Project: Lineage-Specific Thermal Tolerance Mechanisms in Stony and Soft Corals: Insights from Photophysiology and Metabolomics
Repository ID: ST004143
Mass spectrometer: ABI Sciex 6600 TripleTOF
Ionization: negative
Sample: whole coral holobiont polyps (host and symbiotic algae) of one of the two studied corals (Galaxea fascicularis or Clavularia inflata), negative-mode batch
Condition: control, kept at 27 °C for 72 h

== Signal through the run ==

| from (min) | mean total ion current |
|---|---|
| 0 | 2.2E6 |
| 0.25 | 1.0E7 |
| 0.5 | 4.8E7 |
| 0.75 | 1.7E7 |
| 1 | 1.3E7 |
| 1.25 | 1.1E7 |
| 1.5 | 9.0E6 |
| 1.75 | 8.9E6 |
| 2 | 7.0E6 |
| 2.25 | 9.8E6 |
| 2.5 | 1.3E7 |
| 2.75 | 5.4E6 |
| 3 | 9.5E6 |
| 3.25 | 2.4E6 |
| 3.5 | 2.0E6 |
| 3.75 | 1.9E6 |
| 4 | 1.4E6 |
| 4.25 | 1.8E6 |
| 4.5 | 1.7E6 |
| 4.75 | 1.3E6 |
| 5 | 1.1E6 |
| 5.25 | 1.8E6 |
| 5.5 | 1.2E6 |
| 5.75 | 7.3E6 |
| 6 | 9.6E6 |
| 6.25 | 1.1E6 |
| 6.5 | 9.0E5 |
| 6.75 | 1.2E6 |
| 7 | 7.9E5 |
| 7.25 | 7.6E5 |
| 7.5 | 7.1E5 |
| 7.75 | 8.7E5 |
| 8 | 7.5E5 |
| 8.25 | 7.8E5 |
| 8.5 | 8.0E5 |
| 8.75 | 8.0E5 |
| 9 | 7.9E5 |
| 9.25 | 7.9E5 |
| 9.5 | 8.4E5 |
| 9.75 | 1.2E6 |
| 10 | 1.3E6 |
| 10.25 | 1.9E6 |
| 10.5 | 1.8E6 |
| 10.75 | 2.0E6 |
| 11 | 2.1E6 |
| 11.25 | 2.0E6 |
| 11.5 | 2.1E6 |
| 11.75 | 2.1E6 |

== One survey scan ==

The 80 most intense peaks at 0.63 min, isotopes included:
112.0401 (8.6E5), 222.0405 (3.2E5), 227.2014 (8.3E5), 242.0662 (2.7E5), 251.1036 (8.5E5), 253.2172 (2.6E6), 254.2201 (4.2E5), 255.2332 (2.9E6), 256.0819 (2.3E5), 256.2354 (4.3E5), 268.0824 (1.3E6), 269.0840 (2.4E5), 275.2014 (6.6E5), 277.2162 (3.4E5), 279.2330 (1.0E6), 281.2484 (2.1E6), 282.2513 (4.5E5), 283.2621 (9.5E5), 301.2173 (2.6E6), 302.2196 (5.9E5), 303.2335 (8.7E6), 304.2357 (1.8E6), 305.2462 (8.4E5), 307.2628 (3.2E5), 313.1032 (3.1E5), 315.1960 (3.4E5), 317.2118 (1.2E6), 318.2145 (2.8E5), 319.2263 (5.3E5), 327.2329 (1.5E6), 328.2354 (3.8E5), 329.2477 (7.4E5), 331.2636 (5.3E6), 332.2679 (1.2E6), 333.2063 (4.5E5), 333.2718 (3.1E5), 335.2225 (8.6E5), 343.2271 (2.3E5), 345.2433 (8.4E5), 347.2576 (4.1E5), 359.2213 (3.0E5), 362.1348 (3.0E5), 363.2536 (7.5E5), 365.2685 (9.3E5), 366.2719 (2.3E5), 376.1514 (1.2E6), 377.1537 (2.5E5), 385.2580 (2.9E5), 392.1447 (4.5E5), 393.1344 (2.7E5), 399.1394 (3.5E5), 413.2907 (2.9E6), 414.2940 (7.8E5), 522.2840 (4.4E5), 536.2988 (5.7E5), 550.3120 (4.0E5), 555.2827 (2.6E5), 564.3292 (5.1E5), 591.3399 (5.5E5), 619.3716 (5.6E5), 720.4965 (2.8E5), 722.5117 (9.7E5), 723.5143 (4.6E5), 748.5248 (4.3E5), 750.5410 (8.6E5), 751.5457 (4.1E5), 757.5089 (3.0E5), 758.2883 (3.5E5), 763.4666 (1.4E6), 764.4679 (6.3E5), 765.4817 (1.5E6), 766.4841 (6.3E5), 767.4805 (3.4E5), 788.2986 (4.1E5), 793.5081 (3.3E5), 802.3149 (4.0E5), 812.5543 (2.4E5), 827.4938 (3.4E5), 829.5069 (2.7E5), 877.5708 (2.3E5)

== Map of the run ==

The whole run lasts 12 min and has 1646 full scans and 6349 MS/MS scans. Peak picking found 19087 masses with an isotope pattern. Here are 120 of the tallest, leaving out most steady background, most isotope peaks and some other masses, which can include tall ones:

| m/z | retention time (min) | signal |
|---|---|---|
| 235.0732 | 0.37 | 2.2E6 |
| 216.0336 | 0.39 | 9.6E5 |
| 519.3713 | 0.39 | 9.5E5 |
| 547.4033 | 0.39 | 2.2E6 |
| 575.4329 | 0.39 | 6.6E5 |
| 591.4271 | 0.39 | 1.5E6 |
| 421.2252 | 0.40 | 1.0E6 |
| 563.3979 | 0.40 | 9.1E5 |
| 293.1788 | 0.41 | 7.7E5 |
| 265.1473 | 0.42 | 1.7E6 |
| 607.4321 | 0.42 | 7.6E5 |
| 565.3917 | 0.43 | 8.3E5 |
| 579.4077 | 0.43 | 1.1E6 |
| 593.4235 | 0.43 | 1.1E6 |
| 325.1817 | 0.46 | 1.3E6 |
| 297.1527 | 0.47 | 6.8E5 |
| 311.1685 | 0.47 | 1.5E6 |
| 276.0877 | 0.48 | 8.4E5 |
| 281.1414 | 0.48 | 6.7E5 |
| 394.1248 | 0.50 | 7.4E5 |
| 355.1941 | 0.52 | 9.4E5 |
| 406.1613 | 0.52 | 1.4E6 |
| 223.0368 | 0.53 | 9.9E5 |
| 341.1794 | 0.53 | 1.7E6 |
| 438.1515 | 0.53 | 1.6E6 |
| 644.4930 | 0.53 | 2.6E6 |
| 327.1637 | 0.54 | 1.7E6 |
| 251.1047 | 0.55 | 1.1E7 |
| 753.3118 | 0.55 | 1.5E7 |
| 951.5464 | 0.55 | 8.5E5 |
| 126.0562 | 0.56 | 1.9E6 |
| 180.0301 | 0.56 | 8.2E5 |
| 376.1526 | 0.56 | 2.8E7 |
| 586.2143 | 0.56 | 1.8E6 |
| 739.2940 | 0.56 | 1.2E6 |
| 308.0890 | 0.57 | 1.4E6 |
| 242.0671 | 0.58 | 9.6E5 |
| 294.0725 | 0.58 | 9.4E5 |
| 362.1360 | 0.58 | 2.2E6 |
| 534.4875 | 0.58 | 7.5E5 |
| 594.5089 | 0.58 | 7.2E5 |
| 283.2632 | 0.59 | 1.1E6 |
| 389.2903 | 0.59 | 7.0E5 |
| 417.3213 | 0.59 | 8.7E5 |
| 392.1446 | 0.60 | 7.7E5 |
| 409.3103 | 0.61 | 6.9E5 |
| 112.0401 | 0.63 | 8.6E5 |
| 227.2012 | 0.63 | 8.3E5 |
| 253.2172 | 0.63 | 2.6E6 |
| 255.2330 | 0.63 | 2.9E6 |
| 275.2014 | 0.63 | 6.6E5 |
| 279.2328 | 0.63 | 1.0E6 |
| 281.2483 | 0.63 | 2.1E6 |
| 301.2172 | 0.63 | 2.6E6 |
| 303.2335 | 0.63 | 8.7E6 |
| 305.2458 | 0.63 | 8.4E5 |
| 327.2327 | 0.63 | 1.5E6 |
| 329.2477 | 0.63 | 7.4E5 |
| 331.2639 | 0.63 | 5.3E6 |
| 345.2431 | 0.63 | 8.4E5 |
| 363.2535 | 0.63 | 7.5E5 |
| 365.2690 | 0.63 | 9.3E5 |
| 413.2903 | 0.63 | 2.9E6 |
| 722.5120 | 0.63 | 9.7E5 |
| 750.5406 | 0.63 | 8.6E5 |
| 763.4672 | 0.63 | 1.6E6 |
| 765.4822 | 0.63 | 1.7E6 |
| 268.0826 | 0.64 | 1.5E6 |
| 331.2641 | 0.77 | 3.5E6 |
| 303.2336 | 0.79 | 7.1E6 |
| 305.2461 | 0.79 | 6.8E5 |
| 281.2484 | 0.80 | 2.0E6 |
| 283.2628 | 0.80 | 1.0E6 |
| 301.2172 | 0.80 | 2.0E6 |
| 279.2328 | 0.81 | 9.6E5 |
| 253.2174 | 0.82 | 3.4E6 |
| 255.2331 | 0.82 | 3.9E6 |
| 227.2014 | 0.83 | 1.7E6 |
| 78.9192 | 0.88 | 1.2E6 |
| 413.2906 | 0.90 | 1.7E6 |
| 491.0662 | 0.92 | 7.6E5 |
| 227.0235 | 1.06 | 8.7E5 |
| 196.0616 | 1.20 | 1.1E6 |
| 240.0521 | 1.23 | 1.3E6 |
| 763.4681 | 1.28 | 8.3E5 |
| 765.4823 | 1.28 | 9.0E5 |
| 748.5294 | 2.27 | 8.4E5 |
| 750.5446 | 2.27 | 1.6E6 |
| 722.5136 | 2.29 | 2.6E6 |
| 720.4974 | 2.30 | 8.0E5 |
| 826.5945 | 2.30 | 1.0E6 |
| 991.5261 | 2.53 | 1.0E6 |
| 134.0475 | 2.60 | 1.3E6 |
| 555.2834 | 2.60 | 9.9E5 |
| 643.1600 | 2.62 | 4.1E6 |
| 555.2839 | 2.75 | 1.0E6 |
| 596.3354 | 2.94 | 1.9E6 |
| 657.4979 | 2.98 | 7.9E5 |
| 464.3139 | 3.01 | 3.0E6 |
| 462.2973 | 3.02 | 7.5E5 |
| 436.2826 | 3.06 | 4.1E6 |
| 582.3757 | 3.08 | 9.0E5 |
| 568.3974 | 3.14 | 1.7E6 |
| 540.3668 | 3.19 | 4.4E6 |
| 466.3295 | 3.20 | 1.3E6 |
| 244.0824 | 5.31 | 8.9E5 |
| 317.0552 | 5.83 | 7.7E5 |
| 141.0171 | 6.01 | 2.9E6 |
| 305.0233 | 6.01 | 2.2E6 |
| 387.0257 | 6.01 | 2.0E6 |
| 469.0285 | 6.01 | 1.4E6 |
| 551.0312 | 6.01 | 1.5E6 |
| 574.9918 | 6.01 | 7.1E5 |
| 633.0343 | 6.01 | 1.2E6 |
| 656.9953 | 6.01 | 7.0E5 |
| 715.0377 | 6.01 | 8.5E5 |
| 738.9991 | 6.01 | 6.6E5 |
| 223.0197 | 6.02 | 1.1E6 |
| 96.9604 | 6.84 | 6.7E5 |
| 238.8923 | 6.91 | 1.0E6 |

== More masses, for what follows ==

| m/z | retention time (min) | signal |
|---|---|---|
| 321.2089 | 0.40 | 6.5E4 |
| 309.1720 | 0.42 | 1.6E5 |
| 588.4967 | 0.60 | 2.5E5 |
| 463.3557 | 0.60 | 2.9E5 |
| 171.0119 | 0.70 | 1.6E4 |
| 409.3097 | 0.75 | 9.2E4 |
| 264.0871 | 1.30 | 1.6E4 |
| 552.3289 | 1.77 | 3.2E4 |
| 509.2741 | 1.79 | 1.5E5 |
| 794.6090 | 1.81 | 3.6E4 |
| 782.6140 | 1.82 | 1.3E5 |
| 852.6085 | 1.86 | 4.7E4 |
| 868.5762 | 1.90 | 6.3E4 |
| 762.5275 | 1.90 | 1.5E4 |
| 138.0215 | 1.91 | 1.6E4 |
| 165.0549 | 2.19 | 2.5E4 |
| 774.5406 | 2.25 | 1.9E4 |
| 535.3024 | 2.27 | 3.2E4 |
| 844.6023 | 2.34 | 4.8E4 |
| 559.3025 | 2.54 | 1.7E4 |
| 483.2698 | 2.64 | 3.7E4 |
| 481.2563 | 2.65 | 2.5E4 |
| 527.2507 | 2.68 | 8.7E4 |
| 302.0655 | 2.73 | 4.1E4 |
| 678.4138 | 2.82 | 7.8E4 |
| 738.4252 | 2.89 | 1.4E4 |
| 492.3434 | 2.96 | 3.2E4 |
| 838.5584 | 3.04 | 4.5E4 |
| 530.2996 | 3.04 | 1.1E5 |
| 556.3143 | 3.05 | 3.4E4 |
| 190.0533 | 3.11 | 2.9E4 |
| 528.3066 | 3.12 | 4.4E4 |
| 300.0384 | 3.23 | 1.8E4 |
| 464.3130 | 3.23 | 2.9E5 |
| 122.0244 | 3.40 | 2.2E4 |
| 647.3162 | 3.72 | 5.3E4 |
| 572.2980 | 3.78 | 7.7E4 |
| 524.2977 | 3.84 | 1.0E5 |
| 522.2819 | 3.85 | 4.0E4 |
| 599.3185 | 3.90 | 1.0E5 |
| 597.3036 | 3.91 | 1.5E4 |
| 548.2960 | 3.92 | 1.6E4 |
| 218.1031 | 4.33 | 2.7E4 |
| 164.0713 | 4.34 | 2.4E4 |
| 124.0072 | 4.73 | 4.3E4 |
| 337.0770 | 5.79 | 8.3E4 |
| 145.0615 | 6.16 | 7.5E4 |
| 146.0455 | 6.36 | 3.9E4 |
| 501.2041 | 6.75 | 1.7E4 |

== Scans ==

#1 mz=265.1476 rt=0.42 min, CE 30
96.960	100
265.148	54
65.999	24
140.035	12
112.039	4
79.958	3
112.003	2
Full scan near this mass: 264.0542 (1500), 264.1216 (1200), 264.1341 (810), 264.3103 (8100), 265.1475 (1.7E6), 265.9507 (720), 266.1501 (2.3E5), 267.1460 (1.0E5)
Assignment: Likely Dodecyl sulfate, CCCCCCCCCCCCOS(=O)(=O)O or a close isomer (C12H26O4S, [M-H]-).
Peaks:
  m/z 265.148 C12H25O4S- precursor
  m/z 96.960 HO4S-

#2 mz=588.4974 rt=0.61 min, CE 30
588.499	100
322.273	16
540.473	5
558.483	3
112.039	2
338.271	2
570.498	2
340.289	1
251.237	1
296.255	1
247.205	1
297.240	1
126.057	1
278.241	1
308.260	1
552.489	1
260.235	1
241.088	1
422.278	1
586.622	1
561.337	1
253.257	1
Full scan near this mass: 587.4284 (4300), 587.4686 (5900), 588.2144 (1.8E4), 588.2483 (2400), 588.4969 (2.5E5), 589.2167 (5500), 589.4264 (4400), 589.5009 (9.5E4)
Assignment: A weak lead: Cer 37:4;O3, C37H67NO4, [M-H]-.
Peaks:
  m/z 588.499 C37H66NO4- precursor
  m/z 558.483 C36H64NO3- (CH2O lost)
  m/z 540.473 C36H62NO2- (CH4O2 lost)
  m/z 338.271 C20H36NO3-
  m/z 322.273 C20H36NO2-
  m/z 308.260 C19H34NO2-
  m/z 297.240 C18H33O3-
  m/z 251.237 C17H31O-
  m/z 247.205 C17H27O-
  m/z 126.057 C6H8NO2-
  m/z 112.039 C5H6NO2-

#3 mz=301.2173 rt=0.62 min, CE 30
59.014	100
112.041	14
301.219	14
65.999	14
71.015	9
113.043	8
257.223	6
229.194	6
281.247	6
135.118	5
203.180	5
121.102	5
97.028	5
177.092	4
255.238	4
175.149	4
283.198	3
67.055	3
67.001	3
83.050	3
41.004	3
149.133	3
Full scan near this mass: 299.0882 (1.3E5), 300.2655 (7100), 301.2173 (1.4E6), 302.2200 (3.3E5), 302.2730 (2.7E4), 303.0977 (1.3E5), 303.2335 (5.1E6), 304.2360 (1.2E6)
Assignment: A weak lead: FA 20:5, C20H30O2, [M-H]-.
Peaks:
  m/z 301.219 C20H29O2- precursor
  m/z 229.194 C17H25- (C3H4O2 lost)
  m/z 203.180 C15H23- (C5H6O2 lost)
  m/z 177.092 C11H13O2-
  m/z 135.118 C10H15-
  m/z 121.102 C9H13-
  m/z 97.028 C5H5O2-
  m/z 71.015 C3H3O2-
  m/z 59.014 C2H3O2-

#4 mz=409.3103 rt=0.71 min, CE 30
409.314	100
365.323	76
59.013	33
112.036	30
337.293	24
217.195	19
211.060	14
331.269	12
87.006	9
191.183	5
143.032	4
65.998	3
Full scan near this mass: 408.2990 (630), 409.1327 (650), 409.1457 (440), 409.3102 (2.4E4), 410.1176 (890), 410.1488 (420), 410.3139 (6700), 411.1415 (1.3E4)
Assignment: A weak lead: FA 28:7, C28H42O2, [M-H]-. This scan alone may not settle the call.
Peaks:
  m/z 409.314 C28H41O2- precursor
  m/z 365.323 C27H41- (CO2 lost)
  m/z 337.293 C25H37- (C3H4O2 lost)
  m/z 217.195 C16H25-
  m/z 59.013 C2H3O2-

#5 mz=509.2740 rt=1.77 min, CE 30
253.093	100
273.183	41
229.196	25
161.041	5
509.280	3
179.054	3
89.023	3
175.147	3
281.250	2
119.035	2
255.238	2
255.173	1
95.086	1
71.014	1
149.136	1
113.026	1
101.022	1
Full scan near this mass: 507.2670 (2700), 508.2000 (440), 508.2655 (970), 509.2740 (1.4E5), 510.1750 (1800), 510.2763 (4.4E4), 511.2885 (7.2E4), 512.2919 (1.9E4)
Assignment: Probably MGMG 18:5, C27H42O9, as [M-H]-.
Peaks:
  m/z 509.280 C27H41O9- precursor
  m/z 273.183 C18H25O2-
  m/z 253.093 C9H17O8-
  m/z 229.196 C17H25-

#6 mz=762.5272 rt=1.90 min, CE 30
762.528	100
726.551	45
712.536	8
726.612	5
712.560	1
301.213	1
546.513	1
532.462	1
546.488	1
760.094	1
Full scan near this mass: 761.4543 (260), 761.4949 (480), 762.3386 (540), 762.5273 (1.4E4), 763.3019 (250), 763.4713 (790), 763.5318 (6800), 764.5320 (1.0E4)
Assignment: Probably HexCer 35:2;O3, C41H77NO9, as [M+Cl]-. This ion alone may not settle the call.
Peaks:
  m/z 762.528 C41H77ClNO9- precursor
  m/z 726.551 C41H76NO9- (HCl lost)
  m/z 712.536 C40H74NO9- (CH3Cl lost)

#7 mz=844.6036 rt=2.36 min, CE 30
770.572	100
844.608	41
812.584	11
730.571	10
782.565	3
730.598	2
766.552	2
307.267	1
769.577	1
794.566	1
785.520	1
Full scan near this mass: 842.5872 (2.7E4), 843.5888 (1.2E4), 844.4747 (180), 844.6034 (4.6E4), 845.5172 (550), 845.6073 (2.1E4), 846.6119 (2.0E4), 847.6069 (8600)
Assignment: Probably PC 36:2, C44H84NO8P, as [M+CH3COO]-.
Peaks:
  m/z 844.608 C46H87NO10P- precursor
  m/z 812.584 C45H83NO9P- (CH4O lost)
  m/z 730.571 C41H81NO7P-

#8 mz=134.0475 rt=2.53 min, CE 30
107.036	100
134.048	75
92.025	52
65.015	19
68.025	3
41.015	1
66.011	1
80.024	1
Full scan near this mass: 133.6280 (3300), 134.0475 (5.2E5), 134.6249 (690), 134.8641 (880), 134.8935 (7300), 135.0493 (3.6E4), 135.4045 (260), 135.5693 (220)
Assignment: Level 2: Adenine | C5H5N5 | [M-H]- | c1nc(N)c2[nH]cnc2n1.
Peaks:
  m/z 134.048 C5H4N5- precursor
  m/z 107.036 C4H3N4- (HCN lost)
  m/z 92.025 C4H2N3- (CH2N2 lost)
  m/z 80.024 C3H2N3- (C2H2N2 lost)
  m/z 65.015 C3HN2- (C2H3N3 lost)

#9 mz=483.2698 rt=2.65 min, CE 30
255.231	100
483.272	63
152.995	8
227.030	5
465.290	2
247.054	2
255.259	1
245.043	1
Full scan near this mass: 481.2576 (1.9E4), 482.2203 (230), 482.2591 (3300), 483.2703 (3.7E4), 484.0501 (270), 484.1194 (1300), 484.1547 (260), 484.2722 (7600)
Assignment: [M-H]- of LPG 16:0, C22H45O9P (rule-based lipid annotation). Branching and the place of the chain on the backbone are not determined.
Peaks:
  m/z 483.272 C22H44O9P- precursor
  m/z 255.231 C16H31O2-
  m/z 227.030 C6H12O7P-
  m/z 152.995 C3H6O5P-

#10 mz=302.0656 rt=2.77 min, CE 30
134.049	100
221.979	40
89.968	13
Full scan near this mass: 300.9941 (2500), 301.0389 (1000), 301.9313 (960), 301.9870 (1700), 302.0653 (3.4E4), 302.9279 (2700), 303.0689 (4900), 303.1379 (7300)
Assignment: [M+Cl]- of C10H13N5O4, probably Adenosine, Nc1ncnc2c1ncn2C1OC(CO)C(O)C1O.
Candidates for C10H13N5O4 [M+Cl]-, with the chance of each:
  0.76 Adenosine, Nc1ncnc2c1ncn2C1OC(CO)C(O)C1O
  0.24 something else
Peaks:
  m/z 134.049 C4H9ClN3-

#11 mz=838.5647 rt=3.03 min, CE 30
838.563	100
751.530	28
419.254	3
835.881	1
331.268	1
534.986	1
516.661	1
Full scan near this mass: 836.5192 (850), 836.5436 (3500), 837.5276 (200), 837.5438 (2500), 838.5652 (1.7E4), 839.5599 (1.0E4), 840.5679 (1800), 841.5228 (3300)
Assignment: [M-H]- of PS 40:4, C46H82NO10P.

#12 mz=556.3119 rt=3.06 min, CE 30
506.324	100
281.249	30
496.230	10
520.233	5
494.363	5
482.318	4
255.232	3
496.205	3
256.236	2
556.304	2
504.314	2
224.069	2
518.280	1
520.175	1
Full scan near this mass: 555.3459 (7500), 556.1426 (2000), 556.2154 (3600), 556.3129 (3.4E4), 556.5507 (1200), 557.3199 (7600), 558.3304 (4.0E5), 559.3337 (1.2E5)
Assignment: A weak lead: LPC 18:1, C26H52NO7P, [M+Cl]-. This scan alone may not settle the call.
Peaks:
  m/z 281.249 C18H33O2-

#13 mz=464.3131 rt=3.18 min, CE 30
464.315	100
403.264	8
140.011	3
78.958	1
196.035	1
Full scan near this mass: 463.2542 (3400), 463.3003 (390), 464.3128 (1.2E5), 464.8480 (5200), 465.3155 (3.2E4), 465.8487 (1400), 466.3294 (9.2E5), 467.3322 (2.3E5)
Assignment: Probably LPE O-18:1, C23H48NO6P, as [M-H]-.
Peaks:
  m/z 464.315 C23H47NO6P- precursor
  m/z 403.264 C21H40O5P- (C2H7NO lost)
  m/z 140.011 C2H7NO4P-
  m/z 78.958 O3P-

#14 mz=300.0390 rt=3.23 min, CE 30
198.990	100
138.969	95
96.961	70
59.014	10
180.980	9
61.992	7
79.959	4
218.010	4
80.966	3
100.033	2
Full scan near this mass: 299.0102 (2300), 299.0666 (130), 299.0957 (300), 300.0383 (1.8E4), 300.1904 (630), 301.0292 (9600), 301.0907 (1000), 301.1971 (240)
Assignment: [M-H]- of C8H15NO9S; best candidate, uncertain: N-Acetylglucosamine 6-sulfate, CC(=O)NC1C(O)OC(COS(=O)(=O)O)C(O)C1O. Class: Organooxygen compounds.
Candidates for C8H15NO9S [M-H]-, with the chance of each:
  0.60 N-Acetylglucosamine 6-sulfate, CC(=O)NC1C(O)OC(COS(=O)(=O)O)C(O)C1O
  0.03 N-Acetylgalactosamine 6-sulfate, CC(=O)NC(C=O)C(O)C(O)C(O)COS(=O)(=O)O
  0.37 something else
Peaks:
  m/z 198.990 C4H7O7S-
  m/z 180.980 C4H5O6S-
  m/z 138.969 C2H3O5S-
  m/z 96.961 HO4S-
  m/z 59.014 C2H3O2-

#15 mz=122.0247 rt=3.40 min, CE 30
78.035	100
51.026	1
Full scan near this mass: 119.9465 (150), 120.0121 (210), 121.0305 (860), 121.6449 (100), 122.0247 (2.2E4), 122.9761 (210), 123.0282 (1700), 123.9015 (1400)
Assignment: [M-H]- of C6H5NO2; best candidate, uncertain: nicotinic acid, O=C(O)c1cccnc1.
Candidates for C6H5NO2 [M-H]-, with the chance of each:
  0.52 nicotinic acid, O=C(O)c1cccnc1
  0.16 Isonicotinic acid, O=C(O)c1ccncc1
  0.05 5-cyanopent-2-ynoic acid, N#CCCC#CC(=O)O
  0.27 something else
Peaks:
  m/z 78.035 C5H4N- (CO2 lost)

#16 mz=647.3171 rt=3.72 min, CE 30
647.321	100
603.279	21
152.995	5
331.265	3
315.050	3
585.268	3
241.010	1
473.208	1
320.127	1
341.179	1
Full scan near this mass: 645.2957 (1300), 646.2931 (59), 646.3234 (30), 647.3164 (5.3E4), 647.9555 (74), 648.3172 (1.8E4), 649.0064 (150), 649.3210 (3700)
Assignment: [M-H]- of LPI 22:4, C31H53O12P (rule-based lipid annotation). Double-bond position and branching are not determined.
Peaks:
  m/z 647.321 C31H52O12P- precursor
  m/z 331.265 C22H35O2-
  m/z 241.010 C6H10O8P-
  m/z 152.995 C3H6O5P-

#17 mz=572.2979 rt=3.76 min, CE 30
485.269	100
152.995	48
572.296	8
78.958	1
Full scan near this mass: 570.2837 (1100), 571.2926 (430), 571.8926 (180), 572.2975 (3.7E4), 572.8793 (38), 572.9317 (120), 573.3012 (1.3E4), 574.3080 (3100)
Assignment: A weak lead: LPS 20:1, C26H50NO9P, [M+Na-2H]-. This ion alone may not settle the call.

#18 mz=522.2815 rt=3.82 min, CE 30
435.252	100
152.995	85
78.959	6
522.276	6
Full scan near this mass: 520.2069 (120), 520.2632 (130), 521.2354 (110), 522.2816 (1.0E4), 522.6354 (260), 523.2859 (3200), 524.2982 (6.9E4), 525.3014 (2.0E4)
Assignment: [M-H]- of LPS 18:1, C24H46NO9P.
Peaks:
  m/z 435.252 C21H40O7P- (C3H5NO2 lost)
  m/z 152.995 C3H6O5P-
  m/z 78.959 O3P-

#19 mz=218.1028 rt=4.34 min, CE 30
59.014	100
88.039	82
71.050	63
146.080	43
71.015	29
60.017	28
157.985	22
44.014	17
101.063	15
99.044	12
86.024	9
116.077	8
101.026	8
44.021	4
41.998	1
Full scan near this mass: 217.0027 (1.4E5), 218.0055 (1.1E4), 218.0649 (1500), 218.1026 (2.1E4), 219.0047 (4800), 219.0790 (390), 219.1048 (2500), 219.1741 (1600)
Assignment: [M-H]- of C9H17NO5. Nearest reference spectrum pantothenic acid, CC(C)(CO)C(O)C(=O)NCCC(=O)O; the fit is partial, so an isomer is as likely.
Peaks:
  m/z 146.080 C6H12NO3- (C3H4O2 lost)
  m/z 99.044 C5H7O2-
  m/z 88.039 C3H6NO2-
  m/z 71.050 C4H7O-
  m/z 71.015 C3H3O2-
  m/z 59.014 C2H3O2-
  m/z 44.014 CH2NO-
  m/z 41.998 CNO-

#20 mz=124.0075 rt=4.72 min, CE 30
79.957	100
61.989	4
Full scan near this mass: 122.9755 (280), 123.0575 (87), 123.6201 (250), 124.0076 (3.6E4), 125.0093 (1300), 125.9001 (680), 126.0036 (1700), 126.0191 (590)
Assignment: [M-H]- of C2H7NO3S: Taurine, NCCS(=O)(=O)O.
Candidates for C2H7NO3S [M-H]-, with the chance of each:
  0.93 Taurine, NCCS(=O)(=O)O
  0.04 dimethylsulfamic acid, CN(C)S(=O)(=O)O
  0.03 something else

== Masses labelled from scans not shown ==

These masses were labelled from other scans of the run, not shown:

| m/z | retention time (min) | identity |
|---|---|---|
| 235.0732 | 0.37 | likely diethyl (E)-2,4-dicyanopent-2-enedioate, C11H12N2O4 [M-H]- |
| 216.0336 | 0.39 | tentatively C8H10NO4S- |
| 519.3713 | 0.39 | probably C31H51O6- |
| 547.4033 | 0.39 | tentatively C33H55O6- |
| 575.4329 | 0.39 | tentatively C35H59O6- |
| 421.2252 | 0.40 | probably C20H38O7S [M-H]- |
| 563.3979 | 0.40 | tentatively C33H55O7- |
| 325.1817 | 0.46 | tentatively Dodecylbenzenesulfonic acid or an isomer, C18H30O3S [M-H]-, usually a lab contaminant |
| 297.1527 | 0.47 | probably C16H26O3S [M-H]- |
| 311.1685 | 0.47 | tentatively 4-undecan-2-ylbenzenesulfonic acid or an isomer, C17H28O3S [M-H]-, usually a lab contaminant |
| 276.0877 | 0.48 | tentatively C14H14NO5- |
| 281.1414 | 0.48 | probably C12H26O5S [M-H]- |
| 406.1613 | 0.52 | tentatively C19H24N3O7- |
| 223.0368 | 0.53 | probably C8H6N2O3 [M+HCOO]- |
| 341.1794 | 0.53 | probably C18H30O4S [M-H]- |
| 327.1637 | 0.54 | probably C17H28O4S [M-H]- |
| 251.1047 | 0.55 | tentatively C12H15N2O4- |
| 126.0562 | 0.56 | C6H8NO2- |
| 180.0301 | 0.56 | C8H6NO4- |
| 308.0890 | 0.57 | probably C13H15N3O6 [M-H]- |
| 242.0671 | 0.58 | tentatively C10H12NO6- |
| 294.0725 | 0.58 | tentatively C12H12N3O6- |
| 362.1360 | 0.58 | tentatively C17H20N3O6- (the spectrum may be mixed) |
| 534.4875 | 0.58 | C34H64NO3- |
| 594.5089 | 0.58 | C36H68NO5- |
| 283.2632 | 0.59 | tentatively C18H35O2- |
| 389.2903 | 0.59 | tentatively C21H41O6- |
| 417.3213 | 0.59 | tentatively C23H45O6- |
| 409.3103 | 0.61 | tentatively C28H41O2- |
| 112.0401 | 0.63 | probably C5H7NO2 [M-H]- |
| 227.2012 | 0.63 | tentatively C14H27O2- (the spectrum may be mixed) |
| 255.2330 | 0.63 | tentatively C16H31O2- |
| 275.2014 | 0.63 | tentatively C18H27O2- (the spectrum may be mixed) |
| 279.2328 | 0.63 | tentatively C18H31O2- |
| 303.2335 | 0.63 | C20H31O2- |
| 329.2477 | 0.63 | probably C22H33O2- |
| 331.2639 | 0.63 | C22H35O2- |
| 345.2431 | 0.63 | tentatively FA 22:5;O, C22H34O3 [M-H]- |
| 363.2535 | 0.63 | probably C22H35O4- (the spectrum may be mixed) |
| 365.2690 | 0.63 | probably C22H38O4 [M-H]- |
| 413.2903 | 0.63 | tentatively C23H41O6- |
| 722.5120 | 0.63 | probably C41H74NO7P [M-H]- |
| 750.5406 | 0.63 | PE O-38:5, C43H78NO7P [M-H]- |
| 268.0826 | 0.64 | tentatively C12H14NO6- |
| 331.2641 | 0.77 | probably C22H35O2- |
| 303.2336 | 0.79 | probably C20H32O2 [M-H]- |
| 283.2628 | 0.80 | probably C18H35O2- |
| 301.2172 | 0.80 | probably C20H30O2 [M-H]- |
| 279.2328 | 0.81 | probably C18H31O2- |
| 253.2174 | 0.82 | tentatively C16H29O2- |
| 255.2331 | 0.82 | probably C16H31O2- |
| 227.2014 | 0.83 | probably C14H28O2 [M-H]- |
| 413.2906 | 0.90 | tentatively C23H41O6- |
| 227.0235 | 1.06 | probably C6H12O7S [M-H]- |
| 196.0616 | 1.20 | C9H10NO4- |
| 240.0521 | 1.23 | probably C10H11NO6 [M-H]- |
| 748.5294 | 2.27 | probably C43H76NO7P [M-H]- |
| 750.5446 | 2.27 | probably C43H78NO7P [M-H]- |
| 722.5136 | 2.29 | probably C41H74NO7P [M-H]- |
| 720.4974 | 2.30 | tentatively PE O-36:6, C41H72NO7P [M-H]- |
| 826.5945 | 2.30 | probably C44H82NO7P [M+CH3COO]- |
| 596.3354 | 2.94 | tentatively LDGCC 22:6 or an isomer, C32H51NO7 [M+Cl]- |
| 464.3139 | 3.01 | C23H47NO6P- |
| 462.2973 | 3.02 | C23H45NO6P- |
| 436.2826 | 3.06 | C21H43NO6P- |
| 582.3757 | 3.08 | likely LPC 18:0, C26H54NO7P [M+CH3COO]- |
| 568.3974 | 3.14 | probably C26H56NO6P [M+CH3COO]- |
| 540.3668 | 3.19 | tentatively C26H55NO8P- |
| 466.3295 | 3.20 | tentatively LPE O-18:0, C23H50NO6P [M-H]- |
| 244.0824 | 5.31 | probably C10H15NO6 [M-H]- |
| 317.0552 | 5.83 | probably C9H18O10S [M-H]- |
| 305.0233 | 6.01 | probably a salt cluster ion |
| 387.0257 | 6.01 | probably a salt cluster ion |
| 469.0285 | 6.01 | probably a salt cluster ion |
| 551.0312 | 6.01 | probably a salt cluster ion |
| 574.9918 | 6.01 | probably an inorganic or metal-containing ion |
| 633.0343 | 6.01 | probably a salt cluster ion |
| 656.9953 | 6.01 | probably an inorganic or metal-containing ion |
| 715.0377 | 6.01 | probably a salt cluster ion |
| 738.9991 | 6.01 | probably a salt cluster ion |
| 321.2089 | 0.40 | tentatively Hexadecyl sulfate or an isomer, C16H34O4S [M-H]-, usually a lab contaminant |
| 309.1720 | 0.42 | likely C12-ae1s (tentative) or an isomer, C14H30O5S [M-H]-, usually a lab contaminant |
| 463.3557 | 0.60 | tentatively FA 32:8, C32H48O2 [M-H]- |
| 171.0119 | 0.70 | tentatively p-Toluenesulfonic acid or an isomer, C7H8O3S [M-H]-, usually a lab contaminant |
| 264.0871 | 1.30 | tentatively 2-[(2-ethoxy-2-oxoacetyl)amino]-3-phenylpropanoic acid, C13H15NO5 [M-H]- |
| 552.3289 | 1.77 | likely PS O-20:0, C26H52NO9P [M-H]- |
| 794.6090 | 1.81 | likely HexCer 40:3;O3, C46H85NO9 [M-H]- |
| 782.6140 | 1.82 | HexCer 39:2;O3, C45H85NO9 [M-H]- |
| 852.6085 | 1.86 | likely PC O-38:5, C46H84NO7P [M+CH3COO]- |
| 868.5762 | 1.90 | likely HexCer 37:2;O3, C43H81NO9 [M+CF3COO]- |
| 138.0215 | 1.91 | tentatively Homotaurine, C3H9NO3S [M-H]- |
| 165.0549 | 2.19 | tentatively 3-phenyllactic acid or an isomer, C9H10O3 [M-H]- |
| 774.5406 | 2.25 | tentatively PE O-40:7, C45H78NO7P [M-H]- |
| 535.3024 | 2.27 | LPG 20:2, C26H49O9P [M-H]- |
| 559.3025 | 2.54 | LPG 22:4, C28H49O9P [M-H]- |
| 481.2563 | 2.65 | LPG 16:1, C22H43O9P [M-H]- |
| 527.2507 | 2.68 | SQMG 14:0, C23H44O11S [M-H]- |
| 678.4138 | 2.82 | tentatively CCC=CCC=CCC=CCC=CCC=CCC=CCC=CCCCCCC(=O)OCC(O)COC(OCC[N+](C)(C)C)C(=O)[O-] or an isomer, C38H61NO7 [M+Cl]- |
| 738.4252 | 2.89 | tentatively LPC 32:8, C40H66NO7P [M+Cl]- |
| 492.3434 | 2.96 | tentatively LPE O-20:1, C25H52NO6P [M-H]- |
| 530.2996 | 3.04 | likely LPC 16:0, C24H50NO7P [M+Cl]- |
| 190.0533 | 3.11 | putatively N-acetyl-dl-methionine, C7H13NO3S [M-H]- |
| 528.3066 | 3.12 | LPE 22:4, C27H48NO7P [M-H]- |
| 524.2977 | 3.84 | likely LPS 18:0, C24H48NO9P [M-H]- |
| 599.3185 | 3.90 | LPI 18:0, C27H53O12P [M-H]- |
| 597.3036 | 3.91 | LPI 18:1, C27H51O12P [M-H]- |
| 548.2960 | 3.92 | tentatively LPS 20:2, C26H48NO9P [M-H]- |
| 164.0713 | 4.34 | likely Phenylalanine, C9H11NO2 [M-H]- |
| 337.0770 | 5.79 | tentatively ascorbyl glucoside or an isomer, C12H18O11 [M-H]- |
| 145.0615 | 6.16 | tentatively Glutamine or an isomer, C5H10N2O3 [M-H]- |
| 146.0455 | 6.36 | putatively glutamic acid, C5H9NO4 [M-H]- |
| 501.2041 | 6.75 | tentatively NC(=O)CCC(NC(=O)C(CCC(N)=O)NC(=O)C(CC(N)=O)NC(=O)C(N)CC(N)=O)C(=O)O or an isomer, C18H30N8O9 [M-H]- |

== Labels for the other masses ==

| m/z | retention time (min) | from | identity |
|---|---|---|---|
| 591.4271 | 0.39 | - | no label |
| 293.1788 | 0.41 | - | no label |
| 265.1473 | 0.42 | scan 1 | likely Dodecyl sulfate or an isomer, C12H26O4S [M-H]-, usually a lab contaminant |
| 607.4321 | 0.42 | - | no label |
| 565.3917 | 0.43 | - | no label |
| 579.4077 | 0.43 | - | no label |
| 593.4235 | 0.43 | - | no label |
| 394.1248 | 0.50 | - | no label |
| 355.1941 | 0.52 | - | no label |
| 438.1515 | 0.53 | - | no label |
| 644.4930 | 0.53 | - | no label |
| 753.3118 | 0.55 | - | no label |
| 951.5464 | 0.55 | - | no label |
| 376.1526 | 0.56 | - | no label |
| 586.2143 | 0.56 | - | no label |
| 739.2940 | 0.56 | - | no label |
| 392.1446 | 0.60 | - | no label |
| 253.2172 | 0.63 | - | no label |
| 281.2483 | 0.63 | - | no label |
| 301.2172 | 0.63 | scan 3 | tentatively FA 20:5, C20H30O2 [M-H]- |
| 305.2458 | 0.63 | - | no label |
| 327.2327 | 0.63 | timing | probably [M-H-H2O]- of the molecule that gives 345.2431 (tentatively FA 22:5;O) |
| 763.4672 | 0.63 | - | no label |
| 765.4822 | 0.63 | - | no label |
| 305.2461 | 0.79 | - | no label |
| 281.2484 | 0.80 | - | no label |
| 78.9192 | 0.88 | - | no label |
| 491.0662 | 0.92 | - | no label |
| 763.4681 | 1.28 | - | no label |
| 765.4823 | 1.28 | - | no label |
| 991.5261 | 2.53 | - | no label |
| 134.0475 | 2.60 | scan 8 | putatively Adenine, C5H5N5 [M-H]- |
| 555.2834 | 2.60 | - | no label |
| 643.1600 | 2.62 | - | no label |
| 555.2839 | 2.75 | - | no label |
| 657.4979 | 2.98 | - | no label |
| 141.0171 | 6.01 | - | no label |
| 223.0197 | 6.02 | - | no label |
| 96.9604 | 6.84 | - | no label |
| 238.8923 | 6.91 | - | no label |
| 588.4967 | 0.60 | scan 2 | tentatively Cer 37:4;O3, C37H67NO4 [M-H]- |
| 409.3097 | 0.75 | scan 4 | tentatively FA 28:7, C28H42O2 [M-H]- |
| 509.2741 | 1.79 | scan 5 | likely MGMG 18:5, C27H42O9 [M-H]- |
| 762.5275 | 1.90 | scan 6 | likely HexCer 35:2;O3, C41H77NO9 [M+Cl]- |
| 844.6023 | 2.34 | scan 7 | likely PC 36:2, C44H84NO8P [M+CH3COO]- |
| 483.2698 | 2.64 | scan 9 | LPG 16:0, C22H45O9P [M-H]- |
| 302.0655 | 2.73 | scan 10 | likely Adenosine, C10H13N5O4 [M+Cl]- |
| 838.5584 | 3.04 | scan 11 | PS 40:4, C46H82NO10P [M-H]- |
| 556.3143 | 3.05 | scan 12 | tentatively LPC 18:1, C26H52NO7P [M+Cl]- |
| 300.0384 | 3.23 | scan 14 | tentatively N-Acetylglucosamine 6-sulfate, C8H15NO9S [M-H]- |
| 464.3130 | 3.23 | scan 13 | likely LPE O-18:1, C23H48NO6P [M-H]- |
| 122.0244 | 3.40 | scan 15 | tentatively nicotinic acid, C6H5NO2 [M-H]- |
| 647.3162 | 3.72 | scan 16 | LPI 22:4, C31H53O12P [M-H]- |
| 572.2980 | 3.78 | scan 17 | tentatively LPS 20:1, C26H50NO9P [M+Na-2H]- |
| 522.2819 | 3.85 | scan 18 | LPS 18:1, C24H46NO9P [M-H]- |
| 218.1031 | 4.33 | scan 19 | tentatively pantothenic acid or an isomer, C9H17NO5 [M-H]- |
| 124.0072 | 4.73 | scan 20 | Taurine, C2H7NO3S [M-H]- |

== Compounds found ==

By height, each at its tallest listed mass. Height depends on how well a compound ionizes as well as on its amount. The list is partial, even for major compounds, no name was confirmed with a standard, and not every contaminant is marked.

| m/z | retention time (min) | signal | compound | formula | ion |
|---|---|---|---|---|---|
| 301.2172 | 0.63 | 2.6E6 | tentatively FA 20:5 | C20H30O2 | [M-H]- |
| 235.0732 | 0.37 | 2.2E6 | likely diethyl (E)-2,4-dicyanopent-2-enedioate | C11H12N2O4 | [M-H]- |
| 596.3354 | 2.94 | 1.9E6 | tentatively LDGCC 22:6 or an isomer | C32H51NO7 | [M+Cl]- |
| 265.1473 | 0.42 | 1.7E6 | likely Dodecyl sulfate or an isomer, usually a lab contaminant | C12H26O4S | [M-H]- |
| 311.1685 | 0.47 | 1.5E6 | tentatively 4-undecan-2-ylbenzenesulfonic acid or an isomer, usually a lab contaminant | C17H28O3S | [M-H]- |
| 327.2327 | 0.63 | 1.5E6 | tentatively FA 22:5;O | C22H34O3 | probably [M-H-H2O]- |
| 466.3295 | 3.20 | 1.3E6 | tentatively LPE O-18:0 | C23H50NO6P | [M-H]- |
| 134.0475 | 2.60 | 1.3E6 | putatively Adenine | C5H5N5 | [M-H]- |
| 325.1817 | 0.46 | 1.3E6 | tentatively Dodecylbenzenesulfonic acid or an isomer, usually a lab contaminant | C18H30O3S | [M-H]- |
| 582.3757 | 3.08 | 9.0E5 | likely LPC 18:0 | C26H54NO7P | [M+CH3COO]- |
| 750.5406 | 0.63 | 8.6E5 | PE O-38:5 | C43H78NO7P | [M-H]- |
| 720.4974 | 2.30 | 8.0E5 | tentatively PE O-36:6 | C41H72NO7P | [M-H]- |
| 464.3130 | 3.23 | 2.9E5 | likely LPE O-18:1 | C23H48NO6P | [M-H]- |
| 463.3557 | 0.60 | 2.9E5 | tentatively FA 32:8 | C32H48O2 | [M-H]- |
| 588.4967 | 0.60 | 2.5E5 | tentatively Cer 37:4;O3 | C37H67NO4 | [M-H]- |
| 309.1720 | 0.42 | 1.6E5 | likely C12-ae1s (tentative) or an isomer, usually a lab contaminant | C14H30O5S | [M-H]- |
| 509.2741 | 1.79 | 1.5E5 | likely MGMG 18:5 | C27H42O9 | [M-H]- |
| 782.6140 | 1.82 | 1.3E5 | HexCer 39:2;O3 | C45H85NO9 | [M-H]- |
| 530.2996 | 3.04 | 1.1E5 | likely LPC 16:0 | C24H50NO7P | [M+Cl]- |
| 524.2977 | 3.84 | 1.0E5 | likely LPS 18:0 | C24H48NO9P | [M-H]- |
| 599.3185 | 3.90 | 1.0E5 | LPI 18:0 | C27H53O12P | [M-H]- |
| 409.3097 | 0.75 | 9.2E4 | tentatively FA 28:7 | C28H42O2 | [M-H]- |
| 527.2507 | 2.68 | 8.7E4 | SQMG 14:0 | C23H44O11S | [M-H]- |
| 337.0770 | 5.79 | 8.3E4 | tentatively ascorbyl glucoside or an isomer | C12H18O11 | [M-H]- |
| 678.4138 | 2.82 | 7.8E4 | tentatively CCC=CCC=CCC=CCC=CCC=CCC=CCC=CCCCCCC(=O)OCC(O)COC(OCC[N+](C)(C)C)C(=O)[O-] or an isomer | C38H61NO7 | [M+Cl]- |
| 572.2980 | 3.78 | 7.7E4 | tentatively LPS 20:1 | C26H50NO9P | [M+Na-2H]- |
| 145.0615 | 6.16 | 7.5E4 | tentatively Glutamine or an isomer | C5H10N2O3 | [M-H]- |
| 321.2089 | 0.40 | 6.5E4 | tentatively Hexadecyl sulfate or an isomer, usually a lab contaminant | C16H34O4S | [M-H]- |
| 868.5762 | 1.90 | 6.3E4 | likely HexCer 37:2;O3 | C43H81NO9 | [M+CF3COO]- |
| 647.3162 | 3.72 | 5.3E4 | LPI 22:4 | C31H53O12P | [M-H]- |
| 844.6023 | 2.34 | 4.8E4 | likely PC 36:2 | C44H84NO8P | [M+CH3COO]- |
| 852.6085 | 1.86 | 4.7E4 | likely PC O-38:5 | C46H84NO7P | [M+CH3COO]- |
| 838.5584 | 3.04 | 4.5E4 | PS 40:4 | C46H82NO10P | [M-H]- |
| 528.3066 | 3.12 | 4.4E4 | LPE 22:4 | C27H48NO7P | [M-H]- |
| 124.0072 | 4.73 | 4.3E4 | Taurine | C2H7NO3S | [M-H]- |
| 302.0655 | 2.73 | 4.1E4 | likely Adenosine | C10H13N5O4 | [M+Cl]- |
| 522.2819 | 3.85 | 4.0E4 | LPS 18:1 | C24H46NO9P | [M-H]- |
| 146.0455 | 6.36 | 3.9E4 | putatively glutamic acid | C5H9NO4 | [M-H]- |
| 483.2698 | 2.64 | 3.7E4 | LPG 16:0 | C22H45O9P | [M-H]- |
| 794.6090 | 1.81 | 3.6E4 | likely HexCer 40:3;O3 | C46H85NO9 | [M-H]- |
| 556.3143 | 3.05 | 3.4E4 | tentatively LPC 18:1 | C26H52NO7P | [M+Cl]- |
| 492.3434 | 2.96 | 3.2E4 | tentatively LPE O-20:1 | C25H52NO6P | [M-H]- |
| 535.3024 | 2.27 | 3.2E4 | LPG 20:2 | C26H49O9P | [M-H]- |
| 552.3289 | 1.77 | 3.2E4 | likely PS O-20:0 | C26H52NO9P | [M-H]- |
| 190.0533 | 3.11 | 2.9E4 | putatively N-acetyl-dl-methionine | C7H13NO3S | [M-H]- |
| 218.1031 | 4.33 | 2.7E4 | tentatively pantothenic acid or an isomer | C9H17NO5 | [M-H]- |
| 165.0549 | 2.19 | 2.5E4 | tentatively 3-phenyllactic acid or an isomer | C9H10O3 | [M-H]- |
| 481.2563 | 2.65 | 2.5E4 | LPG 16:1 | C22H43O9P | [M-H]- |
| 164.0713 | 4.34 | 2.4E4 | likely Phenylalanine | C9H11NO2 | [M-H]- |
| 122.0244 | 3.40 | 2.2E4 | tentatively nicotinic acid | C6H5NO2 | [M-H]- |
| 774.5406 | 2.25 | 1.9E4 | tentatively PE O-40:7 | C45H78NO7P | [M-H]- |
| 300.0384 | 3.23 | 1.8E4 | tentatively N-Acetylglucosamine 6-sulfate | C8H15NO9S | [M-H]- |
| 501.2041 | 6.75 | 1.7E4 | tentatively NC(=O)CCC(NC(=O)C(CCC(N)=O)NC(=O)C(CC(N)=O)NC(=O)C(N)CC(N)=O)C(=O)O or an isomer | C18H30N8O9 | [M-H]- |
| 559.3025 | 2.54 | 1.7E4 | LPG 22:4 | C28H49O9P | [M-H]- |
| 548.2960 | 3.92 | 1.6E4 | tentatively LPS 20:2 | C26H48NO9P | [M-H]- |
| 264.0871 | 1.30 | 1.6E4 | tentatively 2-[(2-ethoxy-2-oxoacetyl)amino]-3-phenylpropanoic acid | C13H15NO5 | [M-H]- |
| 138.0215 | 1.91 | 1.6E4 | tentatively Homotaurine | C3H9NO3S | [M-H]- |
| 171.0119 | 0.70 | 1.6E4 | tentatively p-Toluenesulfonic acid or an isomer, usually a lab contaminant | C7H8O3S | [M-H]- |
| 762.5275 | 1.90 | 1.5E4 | likely HexCer 35:2;O3 | C41H77NO9 | [M+Cl]- |
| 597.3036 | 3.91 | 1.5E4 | LPI 18:1 | C27H51O12P | [M-H]- |
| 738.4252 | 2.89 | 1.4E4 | tentatively LPC 32:8 | C40H66NO7P | [M+Cl]- |